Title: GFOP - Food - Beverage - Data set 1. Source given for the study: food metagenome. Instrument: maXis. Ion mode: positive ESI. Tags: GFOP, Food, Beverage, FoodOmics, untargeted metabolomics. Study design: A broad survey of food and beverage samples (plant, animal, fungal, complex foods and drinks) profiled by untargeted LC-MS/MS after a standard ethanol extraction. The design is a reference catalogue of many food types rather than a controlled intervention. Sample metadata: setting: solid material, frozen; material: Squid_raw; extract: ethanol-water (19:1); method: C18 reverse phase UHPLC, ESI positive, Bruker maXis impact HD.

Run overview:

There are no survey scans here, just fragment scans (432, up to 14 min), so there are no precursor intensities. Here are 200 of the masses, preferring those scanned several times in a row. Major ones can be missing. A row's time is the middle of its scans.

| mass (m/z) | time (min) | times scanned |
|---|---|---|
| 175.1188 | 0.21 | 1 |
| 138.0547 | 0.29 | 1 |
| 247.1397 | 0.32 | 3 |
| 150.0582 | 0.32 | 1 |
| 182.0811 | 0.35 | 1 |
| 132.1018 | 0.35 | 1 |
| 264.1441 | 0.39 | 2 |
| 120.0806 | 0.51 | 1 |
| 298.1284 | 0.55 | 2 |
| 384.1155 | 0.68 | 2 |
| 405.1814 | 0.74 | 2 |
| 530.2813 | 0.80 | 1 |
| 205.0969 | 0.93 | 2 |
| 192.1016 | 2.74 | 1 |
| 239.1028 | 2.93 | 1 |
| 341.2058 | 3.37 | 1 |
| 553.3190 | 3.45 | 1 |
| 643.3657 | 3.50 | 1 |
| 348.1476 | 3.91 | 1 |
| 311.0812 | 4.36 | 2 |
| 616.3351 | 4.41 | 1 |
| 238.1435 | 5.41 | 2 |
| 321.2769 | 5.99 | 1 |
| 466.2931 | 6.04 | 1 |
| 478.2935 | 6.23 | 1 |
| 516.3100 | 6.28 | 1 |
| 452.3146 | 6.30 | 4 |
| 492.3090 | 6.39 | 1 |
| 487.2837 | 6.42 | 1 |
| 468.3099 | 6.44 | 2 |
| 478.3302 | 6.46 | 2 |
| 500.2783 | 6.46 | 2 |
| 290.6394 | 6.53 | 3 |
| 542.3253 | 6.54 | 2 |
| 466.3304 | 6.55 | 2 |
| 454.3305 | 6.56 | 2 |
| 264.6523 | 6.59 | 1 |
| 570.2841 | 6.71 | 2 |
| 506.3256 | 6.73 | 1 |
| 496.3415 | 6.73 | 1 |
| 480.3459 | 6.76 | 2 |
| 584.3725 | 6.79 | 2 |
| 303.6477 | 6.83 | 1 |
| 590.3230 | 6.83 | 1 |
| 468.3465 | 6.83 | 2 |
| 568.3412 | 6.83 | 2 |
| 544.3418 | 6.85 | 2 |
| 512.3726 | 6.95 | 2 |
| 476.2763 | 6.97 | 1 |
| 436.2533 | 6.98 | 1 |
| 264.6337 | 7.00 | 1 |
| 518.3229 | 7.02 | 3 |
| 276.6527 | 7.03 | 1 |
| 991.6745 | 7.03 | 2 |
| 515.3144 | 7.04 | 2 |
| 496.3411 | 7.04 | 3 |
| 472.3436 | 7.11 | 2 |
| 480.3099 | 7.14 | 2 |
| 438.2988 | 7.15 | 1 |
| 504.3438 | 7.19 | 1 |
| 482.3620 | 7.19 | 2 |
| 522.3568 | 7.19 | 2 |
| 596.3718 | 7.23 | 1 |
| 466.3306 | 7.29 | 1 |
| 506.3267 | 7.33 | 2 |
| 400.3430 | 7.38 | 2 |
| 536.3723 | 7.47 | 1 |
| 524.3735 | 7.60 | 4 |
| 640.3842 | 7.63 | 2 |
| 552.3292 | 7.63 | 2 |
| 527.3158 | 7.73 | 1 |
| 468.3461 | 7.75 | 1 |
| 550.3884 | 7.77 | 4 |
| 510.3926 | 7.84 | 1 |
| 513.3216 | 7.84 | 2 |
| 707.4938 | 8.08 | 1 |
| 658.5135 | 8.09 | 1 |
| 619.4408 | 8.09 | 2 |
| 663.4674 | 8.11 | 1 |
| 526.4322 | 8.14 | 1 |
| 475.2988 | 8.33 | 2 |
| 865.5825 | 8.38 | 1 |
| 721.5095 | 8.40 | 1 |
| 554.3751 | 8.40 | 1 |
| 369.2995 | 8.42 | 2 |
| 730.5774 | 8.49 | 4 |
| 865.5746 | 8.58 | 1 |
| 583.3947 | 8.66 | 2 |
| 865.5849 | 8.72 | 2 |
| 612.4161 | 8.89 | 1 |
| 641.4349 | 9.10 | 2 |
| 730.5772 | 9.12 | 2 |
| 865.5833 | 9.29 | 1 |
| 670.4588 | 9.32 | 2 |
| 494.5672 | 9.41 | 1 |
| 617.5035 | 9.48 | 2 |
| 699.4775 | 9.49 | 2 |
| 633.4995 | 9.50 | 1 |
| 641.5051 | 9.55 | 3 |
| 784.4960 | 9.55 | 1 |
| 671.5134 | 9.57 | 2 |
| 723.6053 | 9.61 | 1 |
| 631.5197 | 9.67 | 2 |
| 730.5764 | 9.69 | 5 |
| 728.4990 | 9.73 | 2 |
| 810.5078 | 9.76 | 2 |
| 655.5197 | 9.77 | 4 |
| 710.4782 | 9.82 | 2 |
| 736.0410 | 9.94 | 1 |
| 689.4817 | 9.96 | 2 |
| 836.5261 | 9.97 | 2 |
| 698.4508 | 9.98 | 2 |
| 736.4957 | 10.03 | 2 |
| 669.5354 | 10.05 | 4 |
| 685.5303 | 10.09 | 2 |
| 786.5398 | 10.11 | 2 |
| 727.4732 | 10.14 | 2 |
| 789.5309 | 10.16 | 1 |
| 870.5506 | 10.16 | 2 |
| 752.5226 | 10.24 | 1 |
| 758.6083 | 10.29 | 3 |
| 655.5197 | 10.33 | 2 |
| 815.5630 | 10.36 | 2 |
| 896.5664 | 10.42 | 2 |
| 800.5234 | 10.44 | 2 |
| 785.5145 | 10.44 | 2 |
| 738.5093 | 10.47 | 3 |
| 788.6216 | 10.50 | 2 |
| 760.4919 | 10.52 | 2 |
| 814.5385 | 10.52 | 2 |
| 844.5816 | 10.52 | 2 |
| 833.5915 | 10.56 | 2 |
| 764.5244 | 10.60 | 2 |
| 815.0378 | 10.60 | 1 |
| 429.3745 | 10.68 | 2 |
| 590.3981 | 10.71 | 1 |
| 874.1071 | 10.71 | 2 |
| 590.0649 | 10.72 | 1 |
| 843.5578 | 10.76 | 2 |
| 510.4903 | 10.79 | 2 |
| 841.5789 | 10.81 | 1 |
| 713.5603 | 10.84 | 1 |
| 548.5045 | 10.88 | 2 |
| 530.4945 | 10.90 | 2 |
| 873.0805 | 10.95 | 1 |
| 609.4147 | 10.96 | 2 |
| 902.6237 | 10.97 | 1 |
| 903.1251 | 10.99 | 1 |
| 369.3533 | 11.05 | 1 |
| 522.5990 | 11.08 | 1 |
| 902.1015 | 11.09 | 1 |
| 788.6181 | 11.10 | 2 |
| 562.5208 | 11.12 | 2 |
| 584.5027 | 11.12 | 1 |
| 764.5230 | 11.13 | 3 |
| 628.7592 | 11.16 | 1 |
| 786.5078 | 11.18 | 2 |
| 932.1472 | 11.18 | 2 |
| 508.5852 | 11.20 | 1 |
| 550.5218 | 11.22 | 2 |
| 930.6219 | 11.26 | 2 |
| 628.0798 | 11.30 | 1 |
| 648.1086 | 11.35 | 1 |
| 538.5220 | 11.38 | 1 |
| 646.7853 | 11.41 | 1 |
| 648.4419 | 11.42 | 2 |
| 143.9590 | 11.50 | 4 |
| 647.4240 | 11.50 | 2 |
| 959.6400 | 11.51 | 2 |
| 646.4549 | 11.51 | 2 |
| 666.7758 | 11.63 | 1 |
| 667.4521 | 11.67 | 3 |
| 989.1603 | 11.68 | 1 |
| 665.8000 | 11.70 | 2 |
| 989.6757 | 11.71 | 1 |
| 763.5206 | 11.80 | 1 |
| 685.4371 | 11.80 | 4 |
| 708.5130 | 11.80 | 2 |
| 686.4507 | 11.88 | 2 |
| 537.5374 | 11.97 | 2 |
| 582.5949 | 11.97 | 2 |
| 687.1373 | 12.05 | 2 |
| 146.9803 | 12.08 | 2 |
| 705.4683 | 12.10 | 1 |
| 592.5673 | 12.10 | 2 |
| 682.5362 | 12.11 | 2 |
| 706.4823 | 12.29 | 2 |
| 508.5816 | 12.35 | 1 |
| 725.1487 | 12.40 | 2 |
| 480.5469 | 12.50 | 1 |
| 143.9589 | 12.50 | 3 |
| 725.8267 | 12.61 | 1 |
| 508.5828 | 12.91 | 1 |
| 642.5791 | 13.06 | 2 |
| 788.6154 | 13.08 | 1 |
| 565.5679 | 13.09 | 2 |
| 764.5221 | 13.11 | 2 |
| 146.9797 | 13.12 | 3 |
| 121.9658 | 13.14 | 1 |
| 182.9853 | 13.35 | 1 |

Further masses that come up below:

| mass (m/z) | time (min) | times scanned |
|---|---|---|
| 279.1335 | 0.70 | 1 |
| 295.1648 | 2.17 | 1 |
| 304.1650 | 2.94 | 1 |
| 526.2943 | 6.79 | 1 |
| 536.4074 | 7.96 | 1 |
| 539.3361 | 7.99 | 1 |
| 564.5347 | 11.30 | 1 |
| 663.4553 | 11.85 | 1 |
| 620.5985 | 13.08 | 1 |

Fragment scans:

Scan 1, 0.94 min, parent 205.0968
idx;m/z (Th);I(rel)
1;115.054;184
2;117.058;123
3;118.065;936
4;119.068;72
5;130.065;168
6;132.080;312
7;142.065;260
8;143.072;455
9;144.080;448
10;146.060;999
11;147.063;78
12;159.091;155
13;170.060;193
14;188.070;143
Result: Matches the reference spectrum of Tryptophan. Formula C11H12N2O2, ion [M+H]+, structure NC(Cc1c[nH]c2ccccc12)C(=O)O. Stereochemistry is not determined. Compound class: Organoheterocyclic compounds / Indoles and derivatives.
Assigned peaks:
  188.070 C11H10NO2+ (loss of NH3)
  170.060 C11H8NO+ (loss of H2O + NH3)
  159.091 C10H11N2+ tryptophan immonium
  146.060 C9H8NO+ (loss of C2H5NO)
  144.080 C10H10N+ (loss of CH3NO2)
  143.072 C10H9N+•
  142.065 C10H8N+ (loss of CH5NO2)
  132.080 C9H10N+ from *Cc1c[nH]c2ccccc12
  130.065 C9H8N+ indolylmethyl (quinolinium)
  118.065 C8H8N+ from *c1c[nH]c2ccccc12
  117.058 C8H7N+•
  115.054 C9H7+ (loss of C2H6N2O2)

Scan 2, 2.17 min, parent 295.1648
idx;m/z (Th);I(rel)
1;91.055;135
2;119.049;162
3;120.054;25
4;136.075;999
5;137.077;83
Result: [M+H]+ of C15H22N2O4: H-Tyr-Leu-OH, CC(C)CC(NC(=O)C(N)Cc1ccc(O)cc1)C(=O)O, or an isomer much like it. Estimated probability 0.95. Class: Carboxylic acids and derivatives.
Ranked candidates for C15H22N2O4 [M+H]+:
  H-Tyr-Leu-OH, CC(C)CC(NC(=O)C(N)Cc1ccc(O)cc1)C(=O)O 0.41
  H-Tyr-Ile-OH, CCC(C)C(NC(=O)C(N)Cc1ccc(O)cc1)C(=O)O 0.09
  something else 0.50
Assigned peaks:
  136.075 C8H10NO+ (loss of C7H13NO3)
  119.049 C8H7O+ (loss of C7H16N2O3)
  91.055 C7H7+

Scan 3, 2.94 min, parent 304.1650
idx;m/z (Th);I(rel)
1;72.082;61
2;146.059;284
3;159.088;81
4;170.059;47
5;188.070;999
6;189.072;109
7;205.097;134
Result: [M+H]+ of C16H21N3O3; a weak lead is Val-trp, CC(C)C(N)C(=O)NC(Cc1c[nH]c2ccccc12)C(=O)O or something close to it. Estimated probability 0.62. Class: Carboxylic acids and derivatives.
Assigned peaks:
  205.097 C11H13N2O2+ (loss of C5H9NO)
  188.070 C11H10NO2+ (loss of C5H12N2O)
  170.059 C11H8NO+ (loss of C5H14N2O2)
  146.059 C9H8NO+ (loss of C7H14N2O2)

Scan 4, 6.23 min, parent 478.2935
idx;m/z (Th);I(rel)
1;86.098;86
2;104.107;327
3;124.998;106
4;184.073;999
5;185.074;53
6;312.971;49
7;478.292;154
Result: Lipid: LPC 15:2 (C23H44NO7P, [M+H]+).
Assigned peaks:
  478.292 C23H45NO7P+ precursor
  104.107 C5H14NO+

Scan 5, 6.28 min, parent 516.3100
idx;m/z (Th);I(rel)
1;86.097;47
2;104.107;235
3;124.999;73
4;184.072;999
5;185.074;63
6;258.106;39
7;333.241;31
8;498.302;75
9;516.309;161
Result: Lipid: LPC 18:4 (C26H46NO7P, [M+H]+).
Assigned peaks:
  516.309 C26H47NO7P+ precursor
  498.302 C26H45NO6P+ (loss of H2O)
  124.999 C2H6O4P+
  104.107 C5H14NO+
  86.097 C5H12N+

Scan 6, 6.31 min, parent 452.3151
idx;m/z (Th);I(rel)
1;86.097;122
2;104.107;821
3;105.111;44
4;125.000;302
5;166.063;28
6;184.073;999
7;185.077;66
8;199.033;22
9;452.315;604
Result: A weak lead: LPC O-14:1, C22H46NO6P, [M+H]+. Estimated probability 0.57.
Assigned peaks:
  452.315 C22H47NO6P+ precursor
  125.000 C2H6O4P+
  104.107 C5H14NO+
  86.097 C5H12N+

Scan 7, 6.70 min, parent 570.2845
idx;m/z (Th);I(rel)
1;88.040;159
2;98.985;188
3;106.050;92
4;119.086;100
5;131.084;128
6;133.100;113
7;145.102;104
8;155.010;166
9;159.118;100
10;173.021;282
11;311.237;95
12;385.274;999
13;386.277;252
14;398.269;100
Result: Level 3: C28H44NO9P | [M+H]+ | LPS 22:6 or isomer. Double-bond position and branching are not determined. Compound class: lysophosphatidylserine.
Assigned peaks:
  173.021 C3H10O6P+
  159.118 C12H15+
  155.010 C3H8O5P+
  145.102 C11H13+
  133.100 C10H13+
  119.086 C9H11+
  106.050 C3H8NO3+
  98.985 H4O4P+

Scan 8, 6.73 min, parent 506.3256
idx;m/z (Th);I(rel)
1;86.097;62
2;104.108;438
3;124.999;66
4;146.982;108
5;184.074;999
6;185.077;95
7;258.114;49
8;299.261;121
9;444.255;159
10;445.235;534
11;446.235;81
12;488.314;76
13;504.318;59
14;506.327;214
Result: A weak lead: LPC 17:2, C25H48NO7P, [M+H]+. This scan alone may not settle the call. Estimated probability 0.87.
Assigned peaks:
  506.327 C25H49NO7P+ precursor
  488.314 C25H47NO6P+ (loss of H2O)
  258.114 C15H16NO3+
  124.999 C2H6O4P+
  104.108 C5H14NO+
  86.097 C5H12N+

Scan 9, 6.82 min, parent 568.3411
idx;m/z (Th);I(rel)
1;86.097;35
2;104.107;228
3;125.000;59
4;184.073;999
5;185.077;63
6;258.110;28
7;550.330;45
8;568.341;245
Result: Lipid: LPC 22:6 (C30H50NO7P, [M+H]+).
Assigned peaks:
  568.341 C30H51NO7P+ precursor
  550.330 C30H49NO6P+ (loss of H2O)
  125.000 C2H6O4P+
  104.107 C5H14NO+

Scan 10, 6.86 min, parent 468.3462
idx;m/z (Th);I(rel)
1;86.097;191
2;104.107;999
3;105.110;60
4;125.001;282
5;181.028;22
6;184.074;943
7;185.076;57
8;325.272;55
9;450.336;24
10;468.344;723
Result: A weak lead: LPC O-15:0, C23H50NO6P, [M+H]+. Estimated probability 0.61.
Assigned peaks:
  468.344 C23H51NO6P+ precursor
  325.272 C20H37O3+
  125.001 C2H6O4P+
  104.107 C5H14NO+
  86.097 C5H12N+

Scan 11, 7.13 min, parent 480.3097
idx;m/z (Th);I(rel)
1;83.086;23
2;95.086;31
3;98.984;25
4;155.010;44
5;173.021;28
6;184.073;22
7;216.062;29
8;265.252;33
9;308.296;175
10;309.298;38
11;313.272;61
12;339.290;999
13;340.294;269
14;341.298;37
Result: LPE 18:1, C23H46NO7P, [M+H]+; lysophosphatidylethanolamine by its class-specific fragments. The chain is known only by its carbons and double bonds.
Assigned peaks:
  339.290 C21H39O3+ (loss of C2H8NO4P)
  308.296 C20H38NO+ (loss of C3H9O6P)
  155.010 C3H8O5P+

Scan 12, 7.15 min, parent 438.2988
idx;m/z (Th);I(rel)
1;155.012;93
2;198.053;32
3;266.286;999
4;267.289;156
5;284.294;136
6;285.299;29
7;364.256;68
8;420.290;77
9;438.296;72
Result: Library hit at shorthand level: LPE O-16:1 | C21H44NO6P | [M+H]+. Double-bond position and branching are not determined. Belongs to ether lysophosphatidylethanolamine.
Assigned peaks:
  438.296 C21H45NO6P+ precursor
  420.290 C21H43NO5P+ (loss of H2O)
  284.294 C18H38NO+ (loss of C3H7O5P)
  266.286 C18H36N+ (loss of C3H9O6P)
  198.053 C5H13NO5P+

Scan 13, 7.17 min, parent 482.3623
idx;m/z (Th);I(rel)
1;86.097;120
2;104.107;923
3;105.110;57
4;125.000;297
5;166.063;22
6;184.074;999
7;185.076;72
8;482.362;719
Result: Lipid LPC O-16:0 (C24H52NO6P, [M+H]+); chains and positions are not fixed. Estimated probability 0.91.
Assigned peaks:
  482.362 C24H53NO6P+ precursor
  125.000 C2H6O4P+
  104.107 C5H14NO+
  86.097 C5H12N+

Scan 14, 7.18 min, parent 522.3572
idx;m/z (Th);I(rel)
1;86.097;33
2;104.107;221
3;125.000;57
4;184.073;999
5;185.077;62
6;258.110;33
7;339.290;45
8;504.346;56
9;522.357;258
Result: Fragments are those of a lysophosphatidylcholine. Mass fits LPC 18:1, C26H52NO7P, as [M+H]+. The chain is known only by its carbons and double bonds.
Assigned peaks:
  522.357 C26H53NO7P+ precursor
  504.346 C26H51NO6P+ (loss of H2O)
  339.290 C21H39O3+ (loss of C5H14NO4P)
  125.000 C2H6O4P+
  104.107 C5H14NO+

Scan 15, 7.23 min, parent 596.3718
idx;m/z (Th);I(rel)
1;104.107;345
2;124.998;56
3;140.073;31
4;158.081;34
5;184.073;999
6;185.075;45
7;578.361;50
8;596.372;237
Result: Fragments are those of a lysophosphatidylcholine. Mass fits LPC 24:6, C32H54NO7P, as [M+H]+.
Assigned peaks:
  596.372 C32H55NO7P+ precursor
  578.361 C32H53NO6P+ (loss of H2O)
  104.107 C5H14NO+

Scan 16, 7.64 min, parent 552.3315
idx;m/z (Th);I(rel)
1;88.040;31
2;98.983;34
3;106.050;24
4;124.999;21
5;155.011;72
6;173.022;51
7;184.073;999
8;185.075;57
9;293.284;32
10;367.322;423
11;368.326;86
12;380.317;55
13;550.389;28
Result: A weak lead: LPS 20:1, C26H50NO9P, [M+H]+. Estimated probability 0.64.
Assigned peaks:
  380.317 C23H42NO3+ (loss of C3H9O6P)
  367.322 C23H43O3+ (loss of C3H8NO6P)
  173.022 C3H10O6P+
  155.011 C3H8O5P+

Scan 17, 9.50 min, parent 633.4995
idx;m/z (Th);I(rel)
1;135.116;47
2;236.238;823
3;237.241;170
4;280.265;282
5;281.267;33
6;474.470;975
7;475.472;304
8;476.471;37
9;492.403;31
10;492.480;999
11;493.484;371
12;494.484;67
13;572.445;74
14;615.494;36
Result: Likely the lipid PE-Cer 32:1;O2 (C34H69N2O6P, [M+H]+). Estimated probability 0.74.
Assigned peaks:
  572.445 C32H63NO5P+ (loss of C2H7NO)
  492.480 C32H62NO2+ (loss of C2H8NO4P)
  474.470 C32H60NO+
  280.265 C18H34NO+
  236.238 C16H30N+

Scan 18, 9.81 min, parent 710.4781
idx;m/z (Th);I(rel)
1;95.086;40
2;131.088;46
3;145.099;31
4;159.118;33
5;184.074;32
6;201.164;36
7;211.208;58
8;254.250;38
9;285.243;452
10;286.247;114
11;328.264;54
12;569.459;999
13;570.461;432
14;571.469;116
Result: PE 34:5, C39H68NO8P, [M+H]+; phosphatidylethanolamine by its class-specific fragments. Sum composition; the individual chains are not resolved.
Assigned peaks:
  571.469 C37H63O4+ (loss of C2H6NO4P)
  569.459 C37H61O4+ (loss of C2H8NO4P)
  328.264 C22H34NO+
  285.243 C17H33O3+
  95.086 C7H11+

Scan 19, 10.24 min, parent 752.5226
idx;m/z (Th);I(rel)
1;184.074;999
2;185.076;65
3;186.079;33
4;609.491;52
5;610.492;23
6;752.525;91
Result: Fragments are those of a phosphatidylcholine. Mass fits PC 34:5, C42H74NO8P, as [M+H]+.
Assigned peaks:
  752.525 C42H75NO8P+ precursor
  609.491 C40H65O4+

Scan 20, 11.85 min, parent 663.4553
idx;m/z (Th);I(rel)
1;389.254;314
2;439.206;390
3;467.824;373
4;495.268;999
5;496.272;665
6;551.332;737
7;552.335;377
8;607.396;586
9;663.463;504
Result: Level 3: C42H63O4P | [M+H]+ | Tris(2,4-di-tert-butylphenyl)phosphate or isomer | CC(C)(C)c1ccc(OP(=O)(Oc2ccc(C(C)(C)C)cc2C(C)(C)C)Oc2ccc(C(C)(C)C)cc2C(C)(C)C)c(C(C)(C)C)c1. Belongs to Organic phosphoric acids and derivatives.
Assigned peaks:
  607.396 C38H56O4P+ (loss of C4H8)
  552.335 C34H49O4P+•
  551.332 C34H48O4P+ (loss of C8H16)
  496.272 C30H41O4P+•
  495.268 C30H40O4P+ (loss of C12H24)
  439.206 C26H32O4P+

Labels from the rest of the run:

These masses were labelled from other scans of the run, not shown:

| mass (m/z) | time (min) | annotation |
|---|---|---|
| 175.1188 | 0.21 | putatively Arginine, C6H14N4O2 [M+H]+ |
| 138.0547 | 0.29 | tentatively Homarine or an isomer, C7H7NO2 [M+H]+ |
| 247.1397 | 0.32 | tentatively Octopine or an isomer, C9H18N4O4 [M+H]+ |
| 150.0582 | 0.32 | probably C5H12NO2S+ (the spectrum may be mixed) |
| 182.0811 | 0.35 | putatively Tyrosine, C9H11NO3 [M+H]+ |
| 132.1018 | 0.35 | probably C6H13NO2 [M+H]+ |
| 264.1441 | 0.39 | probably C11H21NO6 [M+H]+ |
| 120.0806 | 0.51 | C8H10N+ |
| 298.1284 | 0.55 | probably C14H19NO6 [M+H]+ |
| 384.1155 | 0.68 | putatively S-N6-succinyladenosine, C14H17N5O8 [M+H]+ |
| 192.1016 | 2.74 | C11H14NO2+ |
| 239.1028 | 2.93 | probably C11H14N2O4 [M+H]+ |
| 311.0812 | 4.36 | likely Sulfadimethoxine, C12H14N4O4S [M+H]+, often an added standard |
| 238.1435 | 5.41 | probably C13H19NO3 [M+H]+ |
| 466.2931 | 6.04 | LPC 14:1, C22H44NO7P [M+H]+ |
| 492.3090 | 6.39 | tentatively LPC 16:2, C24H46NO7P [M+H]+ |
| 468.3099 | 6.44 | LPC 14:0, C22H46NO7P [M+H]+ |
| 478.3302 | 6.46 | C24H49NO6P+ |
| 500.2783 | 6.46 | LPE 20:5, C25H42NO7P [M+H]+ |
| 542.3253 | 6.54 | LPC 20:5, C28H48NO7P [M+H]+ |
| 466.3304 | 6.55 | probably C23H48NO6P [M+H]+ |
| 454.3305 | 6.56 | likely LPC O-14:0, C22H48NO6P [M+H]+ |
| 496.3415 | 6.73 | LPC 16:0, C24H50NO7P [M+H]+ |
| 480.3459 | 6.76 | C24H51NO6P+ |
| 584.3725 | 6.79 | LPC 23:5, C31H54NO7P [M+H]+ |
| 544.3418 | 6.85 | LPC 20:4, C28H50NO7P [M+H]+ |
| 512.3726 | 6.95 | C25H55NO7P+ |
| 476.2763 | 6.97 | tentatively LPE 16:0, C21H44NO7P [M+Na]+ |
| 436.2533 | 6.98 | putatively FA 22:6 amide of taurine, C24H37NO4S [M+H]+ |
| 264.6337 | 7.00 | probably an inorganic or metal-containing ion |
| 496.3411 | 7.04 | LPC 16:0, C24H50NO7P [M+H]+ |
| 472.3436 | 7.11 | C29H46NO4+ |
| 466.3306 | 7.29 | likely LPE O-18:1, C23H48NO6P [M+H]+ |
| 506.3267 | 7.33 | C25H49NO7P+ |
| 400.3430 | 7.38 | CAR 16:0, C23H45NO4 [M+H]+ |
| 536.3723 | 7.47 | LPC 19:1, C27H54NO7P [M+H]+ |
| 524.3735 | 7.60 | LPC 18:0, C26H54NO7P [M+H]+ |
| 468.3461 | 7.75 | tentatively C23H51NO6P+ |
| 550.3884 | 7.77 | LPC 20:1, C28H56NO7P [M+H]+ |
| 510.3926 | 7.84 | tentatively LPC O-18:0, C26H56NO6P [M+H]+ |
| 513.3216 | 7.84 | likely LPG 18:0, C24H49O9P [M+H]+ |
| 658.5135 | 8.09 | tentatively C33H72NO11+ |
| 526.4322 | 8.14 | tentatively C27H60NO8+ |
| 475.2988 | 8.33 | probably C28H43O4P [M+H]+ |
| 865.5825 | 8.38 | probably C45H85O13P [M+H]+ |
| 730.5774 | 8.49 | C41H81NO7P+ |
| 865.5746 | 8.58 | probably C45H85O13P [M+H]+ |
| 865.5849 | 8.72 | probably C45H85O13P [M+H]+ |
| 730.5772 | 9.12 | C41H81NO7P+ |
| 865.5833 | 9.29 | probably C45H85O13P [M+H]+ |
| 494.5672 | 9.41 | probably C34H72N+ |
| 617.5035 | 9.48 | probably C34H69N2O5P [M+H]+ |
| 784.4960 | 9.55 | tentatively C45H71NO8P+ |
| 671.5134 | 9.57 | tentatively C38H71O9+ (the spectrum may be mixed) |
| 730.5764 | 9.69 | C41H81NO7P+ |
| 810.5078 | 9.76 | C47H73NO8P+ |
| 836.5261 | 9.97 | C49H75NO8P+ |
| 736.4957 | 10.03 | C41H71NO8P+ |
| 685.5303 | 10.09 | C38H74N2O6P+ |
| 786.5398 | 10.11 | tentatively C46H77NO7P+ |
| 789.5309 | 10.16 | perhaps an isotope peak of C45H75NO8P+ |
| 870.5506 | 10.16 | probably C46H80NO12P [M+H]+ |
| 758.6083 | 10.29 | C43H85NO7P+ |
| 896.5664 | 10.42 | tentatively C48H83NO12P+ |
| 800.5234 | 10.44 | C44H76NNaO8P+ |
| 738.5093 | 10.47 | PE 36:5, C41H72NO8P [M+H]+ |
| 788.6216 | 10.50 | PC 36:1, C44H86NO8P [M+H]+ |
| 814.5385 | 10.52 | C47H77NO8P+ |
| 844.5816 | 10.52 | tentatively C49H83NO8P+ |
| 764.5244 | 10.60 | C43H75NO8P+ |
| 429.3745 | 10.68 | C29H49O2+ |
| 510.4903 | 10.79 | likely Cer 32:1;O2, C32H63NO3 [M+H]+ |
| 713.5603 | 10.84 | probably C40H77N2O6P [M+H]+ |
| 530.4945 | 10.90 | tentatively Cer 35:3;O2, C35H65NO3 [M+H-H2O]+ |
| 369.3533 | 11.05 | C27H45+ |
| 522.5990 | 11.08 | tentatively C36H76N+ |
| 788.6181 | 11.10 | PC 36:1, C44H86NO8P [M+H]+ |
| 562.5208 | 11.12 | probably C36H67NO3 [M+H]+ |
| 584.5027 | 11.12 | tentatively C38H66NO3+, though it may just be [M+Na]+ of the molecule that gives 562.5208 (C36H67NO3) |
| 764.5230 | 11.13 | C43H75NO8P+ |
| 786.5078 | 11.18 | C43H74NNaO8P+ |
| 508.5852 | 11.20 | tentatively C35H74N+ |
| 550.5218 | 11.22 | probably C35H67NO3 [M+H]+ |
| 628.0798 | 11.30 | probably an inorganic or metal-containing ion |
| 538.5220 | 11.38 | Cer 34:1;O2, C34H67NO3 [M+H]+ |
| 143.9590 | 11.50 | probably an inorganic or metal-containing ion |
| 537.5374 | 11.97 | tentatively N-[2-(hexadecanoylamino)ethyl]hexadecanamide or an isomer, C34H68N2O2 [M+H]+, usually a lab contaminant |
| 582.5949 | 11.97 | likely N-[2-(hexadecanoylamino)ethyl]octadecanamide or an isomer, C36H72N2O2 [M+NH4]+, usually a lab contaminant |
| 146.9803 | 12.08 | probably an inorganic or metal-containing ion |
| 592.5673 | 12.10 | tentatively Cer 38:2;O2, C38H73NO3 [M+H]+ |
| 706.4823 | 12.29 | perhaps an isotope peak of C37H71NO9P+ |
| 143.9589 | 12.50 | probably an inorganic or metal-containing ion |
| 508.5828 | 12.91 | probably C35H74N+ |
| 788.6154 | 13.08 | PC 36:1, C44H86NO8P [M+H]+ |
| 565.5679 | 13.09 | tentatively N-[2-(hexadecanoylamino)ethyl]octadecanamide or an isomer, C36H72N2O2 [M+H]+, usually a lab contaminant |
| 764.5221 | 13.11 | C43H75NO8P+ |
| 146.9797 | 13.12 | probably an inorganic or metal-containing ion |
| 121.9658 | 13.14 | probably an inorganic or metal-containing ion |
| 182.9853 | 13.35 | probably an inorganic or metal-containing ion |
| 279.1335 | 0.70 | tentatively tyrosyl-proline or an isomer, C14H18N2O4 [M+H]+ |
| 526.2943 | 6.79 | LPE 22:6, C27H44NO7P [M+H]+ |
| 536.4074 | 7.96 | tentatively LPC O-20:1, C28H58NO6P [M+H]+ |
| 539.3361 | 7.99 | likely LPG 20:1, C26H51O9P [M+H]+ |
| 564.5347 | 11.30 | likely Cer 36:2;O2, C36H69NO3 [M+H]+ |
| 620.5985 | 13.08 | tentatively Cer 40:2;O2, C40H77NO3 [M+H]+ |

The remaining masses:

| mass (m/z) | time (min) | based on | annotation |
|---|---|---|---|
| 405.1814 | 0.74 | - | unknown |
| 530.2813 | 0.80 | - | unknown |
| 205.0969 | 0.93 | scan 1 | putatively Tryptophan, C11H12N2O2 [M+H]+ |
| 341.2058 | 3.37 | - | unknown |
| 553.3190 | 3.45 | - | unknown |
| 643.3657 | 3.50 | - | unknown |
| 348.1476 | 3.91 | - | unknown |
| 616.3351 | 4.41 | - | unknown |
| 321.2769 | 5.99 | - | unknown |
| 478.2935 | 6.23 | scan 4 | LPC 15:2, C23H44NO7P [M+H]+ |
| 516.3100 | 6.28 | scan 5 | LPC 18:4, C26H46NO7P [M+H]+ |
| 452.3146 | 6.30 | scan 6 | tentatively LPC O-14:1, C22H46NO6P [M+H]+ |
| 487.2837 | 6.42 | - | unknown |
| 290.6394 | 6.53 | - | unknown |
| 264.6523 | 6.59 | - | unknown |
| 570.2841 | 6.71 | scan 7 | tentatively LPS 22:6 or an isomer, C28H44NO9P [M+H]+ |
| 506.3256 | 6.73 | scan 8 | tentatively LPC 17:2, C25H48NO7P [M+H]+ |
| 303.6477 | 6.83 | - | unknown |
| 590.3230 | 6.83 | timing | probably [M+Na]+ of the molecule that gives 568.3412 (LPC 22:6) |
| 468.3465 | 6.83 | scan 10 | tentatively LPC O-15:0, C23H50NO6P [M+H]+ |
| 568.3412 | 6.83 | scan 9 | LPC 22:6, C30H50NO7P [M+H]+ |
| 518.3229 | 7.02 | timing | probably [M+Na]+ of the molecule that gives 496.3411 (LPC 16:0) |
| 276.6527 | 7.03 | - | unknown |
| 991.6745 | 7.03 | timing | probably [2M+H]+ of the molecule that gives 496.3411 (LPC 16:0) |
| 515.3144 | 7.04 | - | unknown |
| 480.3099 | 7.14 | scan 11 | LPE 18:1, C23H46NO7P [M+H]+ |
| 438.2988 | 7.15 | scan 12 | putatively LPE O-16:1, C21H44NO6P [M+H]+ |
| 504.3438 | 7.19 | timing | probably [M+Na]+ of the molecule that gives 482.3620 (LPC O-16:0) |
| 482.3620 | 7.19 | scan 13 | LPC O-16:0, C24H52NO6P [M+H]+ |
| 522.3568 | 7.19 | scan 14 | LPC 18:1, C26H52NO7P [M+H]+ |
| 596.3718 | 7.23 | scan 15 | LPC 24:6, C32H54NO7P [M+H]+ |
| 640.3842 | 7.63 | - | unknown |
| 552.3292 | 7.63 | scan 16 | tentatively LPS 20:1, C26H50NO9P [M+H]+ |
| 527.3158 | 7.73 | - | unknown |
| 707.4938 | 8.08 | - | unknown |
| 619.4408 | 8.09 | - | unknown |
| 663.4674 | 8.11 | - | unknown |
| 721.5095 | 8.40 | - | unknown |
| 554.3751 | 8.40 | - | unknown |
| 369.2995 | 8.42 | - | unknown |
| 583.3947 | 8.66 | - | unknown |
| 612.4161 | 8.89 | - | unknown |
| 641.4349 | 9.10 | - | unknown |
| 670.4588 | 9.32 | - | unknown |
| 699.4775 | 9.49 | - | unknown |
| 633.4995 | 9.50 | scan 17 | likely PE-Cer 32:1;O2, C34H69N2O6P [M+H]+ |
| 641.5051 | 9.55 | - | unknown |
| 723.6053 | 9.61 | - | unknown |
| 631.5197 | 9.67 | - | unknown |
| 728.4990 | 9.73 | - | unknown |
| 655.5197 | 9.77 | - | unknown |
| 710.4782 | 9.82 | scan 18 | PE 34:5, C39H68NO8P [M+H]+ |
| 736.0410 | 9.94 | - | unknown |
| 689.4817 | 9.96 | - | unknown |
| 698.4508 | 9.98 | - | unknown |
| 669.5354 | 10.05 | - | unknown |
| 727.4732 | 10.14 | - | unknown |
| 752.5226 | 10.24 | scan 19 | PC 34:5, C42H74NO8P [M+H]+ |
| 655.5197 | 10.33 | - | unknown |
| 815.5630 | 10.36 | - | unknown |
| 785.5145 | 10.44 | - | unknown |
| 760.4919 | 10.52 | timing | probably [M+Na]+ of the molecule that gives 738.5093 (PE 36:5) |
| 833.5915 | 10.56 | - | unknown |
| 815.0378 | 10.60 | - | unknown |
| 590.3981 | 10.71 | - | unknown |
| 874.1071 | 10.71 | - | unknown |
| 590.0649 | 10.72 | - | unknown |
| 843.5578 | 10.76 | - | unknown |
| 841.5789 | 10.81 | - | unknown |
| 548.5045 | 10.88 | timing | probably [M+H]+ of the molecule that gives 530.4945 (tentatively Cer 35:3;O2) |
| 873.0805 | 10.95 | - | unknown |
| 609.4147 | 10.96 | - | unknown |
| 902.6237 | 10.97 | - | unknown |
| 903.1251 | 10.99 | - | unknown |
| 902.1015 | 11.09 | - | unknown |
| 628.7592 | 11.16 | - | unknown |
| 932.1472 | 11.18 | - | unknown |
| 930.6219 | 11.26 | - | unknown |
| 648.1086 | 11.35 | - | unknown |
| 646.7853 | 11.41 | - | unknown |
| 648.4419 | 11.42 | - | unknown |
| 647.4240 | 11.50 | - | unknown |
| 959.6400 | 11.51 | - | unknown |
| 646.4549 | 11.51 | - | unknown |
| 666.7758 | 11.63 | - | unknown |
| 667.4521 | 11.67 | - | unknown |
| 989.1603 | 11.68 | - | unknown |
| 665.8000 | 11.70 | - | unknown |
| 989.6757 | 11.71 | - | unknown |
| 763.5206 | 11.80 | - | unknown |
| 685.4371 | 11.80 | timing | probably [M+Na]+ of the molecule that gives 663.4553 (tentatively Tris(2,4-di-tert-butylphenyl)phosphate or an isomer), usually a lab contaminant |
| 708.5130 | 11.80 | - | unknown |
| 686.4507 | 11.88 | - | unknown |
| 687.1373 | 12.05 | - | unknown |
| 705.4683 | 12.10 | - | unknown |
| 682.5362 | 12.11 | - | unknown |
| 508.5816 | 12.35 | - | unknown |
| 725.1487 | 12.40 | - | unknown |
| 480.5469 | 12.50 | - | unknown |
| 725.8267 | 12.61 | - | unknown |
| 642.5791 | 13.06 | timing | probably [M+Na]+ of the molecule that gives 620.5985 (tentatively Cer 40:2;O2) |
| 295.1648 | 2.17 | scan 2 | H-Tyr-Leu-OH or an isomer, C15H22N2O4 [M+H]+ |
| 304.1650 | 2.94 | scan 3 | tentatively Val-trp or an isomer, C16H21N3O3 [M+H]+ |
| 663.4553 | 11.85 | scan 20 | tentatively Tris(2,4-di-tert-butylphenyl)phosphate or an isomer, C42H63O4P [M+H]+, usually a lab contaminant |

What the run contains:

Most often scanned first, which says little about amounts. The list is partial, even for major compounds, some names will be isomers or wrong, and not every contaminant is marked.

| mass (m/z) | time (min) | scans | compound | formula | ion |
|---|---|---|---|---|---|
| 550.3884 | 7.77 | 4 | LPC 20:1 | C28H56NO7P | [M+H]+ |
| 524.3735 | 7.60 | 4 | LPC 18:0 | C26H54NO7P | [M+H]+ |
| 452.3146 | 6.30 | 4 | tentatively LPC O-14:1 | C22H46NO6P | [M+H]+ |
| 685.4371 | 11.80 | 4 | tentatively Tris(2,4-di-tert-butylphenyl)phosphate or an isomer, usually a lab contaminant | C42H63O4P | probably [M+Na]+ |
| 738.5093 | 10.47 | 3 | PE 36:5 | C41H72NO8P | [M+H]+ |
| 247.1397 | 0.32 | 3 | tentatively Octopine or an isomer | C9H18N4O4 | [M+H]+ |
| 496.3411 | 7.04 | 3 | LPC 16:0 | C24H50NO7P | [M+H]+ |
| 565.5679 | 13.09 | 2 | tentatively N-[2-(hexadecanoylamino)ethyl]octadecanamide or an isomer, usually a lab contaminant | C36H72N2O2 | [M+H]+ |
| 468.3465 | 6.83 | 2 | tentatively LPC O-15:0 | C23H50NO6P | [M+H]+ |
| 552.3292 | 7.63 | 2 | tentatively LPS 20:1 | C26H50NO9P | [M+H]+ |
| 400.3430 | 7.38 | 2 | CAR 16:0 | C23H45NO4 | [M+H]+ |
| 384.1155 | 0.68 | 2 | putatively S-N6-succinyladenosine | C14H17N5O8 | [M+H]+ |
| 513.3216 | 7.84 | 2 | likely LPG 18:0 | C24H49O9P | [M+H]+ |
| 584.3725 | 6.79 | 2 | LPC 23:5 | C31H54NO7P | [M+H]+ |
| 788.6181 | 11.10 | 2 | PC 36:1 | C44H86NO8P | [M+H]+ |
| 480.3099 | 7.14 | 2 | LPE 18:1 | C23H46NO7P | [M+H]+ |
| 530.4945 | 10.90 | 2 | tentatively Cer 35:3;O2 | C35H65NO3 | [M+H-H2O]+ |
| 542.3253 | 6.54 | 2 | LPC 20:5 | C28H48NO7P | [M+H]+ |
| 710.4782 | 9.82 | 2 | PE 34:5 | C39H68NO8P | [M+H]+ |
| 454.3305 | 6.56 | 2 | likely LPC O-14:0 | C22H48NO6P | [M+H]+ |
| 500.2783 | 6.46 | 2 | LPE 20:5 | C25H42NO7P | [M+H]+ |
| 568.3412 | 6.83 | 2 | LPC 22:6 | C30H50NO7P | [M+H]+ |
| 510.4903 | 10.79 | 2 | likely Cer 32:1;O2 | C32H63NO3 | [M+H]+ |
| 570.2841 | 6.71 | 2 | tentatively LPS 22:6 or an isomer | C28H44NO9P | [M+H]+ |
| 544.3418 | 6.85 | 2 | LPC 20:4 | C28H50NO7P | [M+H]+ |
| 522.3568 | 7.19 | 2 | LPC 18:1 | C26H52NO7P | [M+H]+ |
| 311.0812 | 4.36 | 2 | likely Sulfadimethoxine, often an added standard | C12H14N4O4S | [M+H]+ |
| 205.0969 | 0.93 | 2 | putatively Tryptophan | C11H12N2O2 | [M+H]+ |
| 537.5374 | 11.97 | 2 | tentatively N-[2-(hexadecanoylamino)ethyl]hexadecanamide or an isomer, usually a lab contaminant | C34H68N2O2 | [M+H]+ |
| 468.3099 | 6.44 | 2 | LPC 14:0 | C22H46NO7P | [M+H]+ |
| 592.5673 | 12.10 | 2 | tentatively Cer 38:2;O2 | C38H73NO3 | [M+H]+ |
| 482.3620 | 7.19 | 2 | LPC O-16:0 | C24H52NO6P | [M+H]+ |
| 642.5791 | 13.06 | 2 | tentatively Cer 40:2;O2 | C40H77NO3 | probably [M+Na]+ |
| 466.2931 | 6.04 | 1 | LPC 14:1 | C22H44NO7P | [M+H]+ |
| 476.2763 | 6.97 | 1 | tentatively LPE 16:0 | C21H44NO7P | [M+Na]+ |
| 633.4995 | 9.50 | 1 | likely PE-Cer 32:1;O2 | C34H69N2O6P | [M+H]+ |
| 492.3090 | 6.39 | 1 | tentatively LPC 16:2 | C24H46NO7P | [M+H]+ |
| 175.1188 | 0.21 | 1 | putatively Arginine | C6H14N4O2 | [M+H]+ |
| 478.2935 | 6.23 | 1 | LPC 15:2 | C23H44NO7P | [M+H]+ |
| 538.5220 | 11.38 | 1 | Cer 34:1;O2 | C34H67NO3 | [M+H]+ |
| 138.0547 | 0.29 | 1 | tentatively Homarine or an isomer | C7H7NO2 | [M+H]+ |
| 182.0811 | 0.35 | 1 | putatively Tyrosine | C9H11NO3 | [M+H]+ |
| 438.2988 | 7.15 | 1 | putatively LPE O-16:1 | C21H44NO6P | [M+H]+ |
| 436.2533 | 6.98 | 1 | putatively FA 22:6 amide of taurine | C24H37NO4S | [M+H]+ |
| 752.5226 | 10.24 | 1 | PC 34:5 | C42H74NO8P | [M+H]+ |
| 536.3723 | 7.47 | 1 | LPC 19:1 | C27H54NO7P | [M+H]+ |
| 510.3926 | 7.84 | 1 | tentatively LPC O-18:0 | C26H56NO6P | [M+H]+ |
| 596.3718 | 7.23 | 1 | LPC 24:6 | C32H54NO7P | [M+H]+ |
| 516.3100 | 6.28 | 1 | LPC 18:4 | C26H46NO7P | [M+H]+ |
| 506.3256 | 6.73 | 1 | tentatively LPC 17:2 | C25H48NO7P | [M+H]+ |
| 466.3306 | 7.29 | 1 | likely LPE O-18:1 | C23H48NO6P | [M+H]+ |
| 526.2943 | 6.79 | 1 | LPE 22:6 | C27H44NO7P | [M+H]+ |
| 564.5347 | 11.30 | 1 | likely Cer 36:2;O2 | C36H69NO3 | [M+H]+ |
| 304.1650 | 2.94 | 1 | tentatively Val-trp or an isomer | C16H21N3O3 | [M+H]+ |
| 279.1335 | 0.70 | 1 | tentatively tyrosyl-proline or an isomer | C14H18N2O4 | [M+H]+ |
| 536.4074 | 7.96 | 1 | tentatively LPC O-20:1 | C28H58NO6P | [M+H]+ |
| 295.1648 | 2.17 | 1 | H-Tyr-Leu-OH or an isomer | C15H22N2O4 | [M+H]+ |
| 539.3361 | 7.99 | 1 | likely LPG 20:1 | C26H51O9P | [M+H]+ |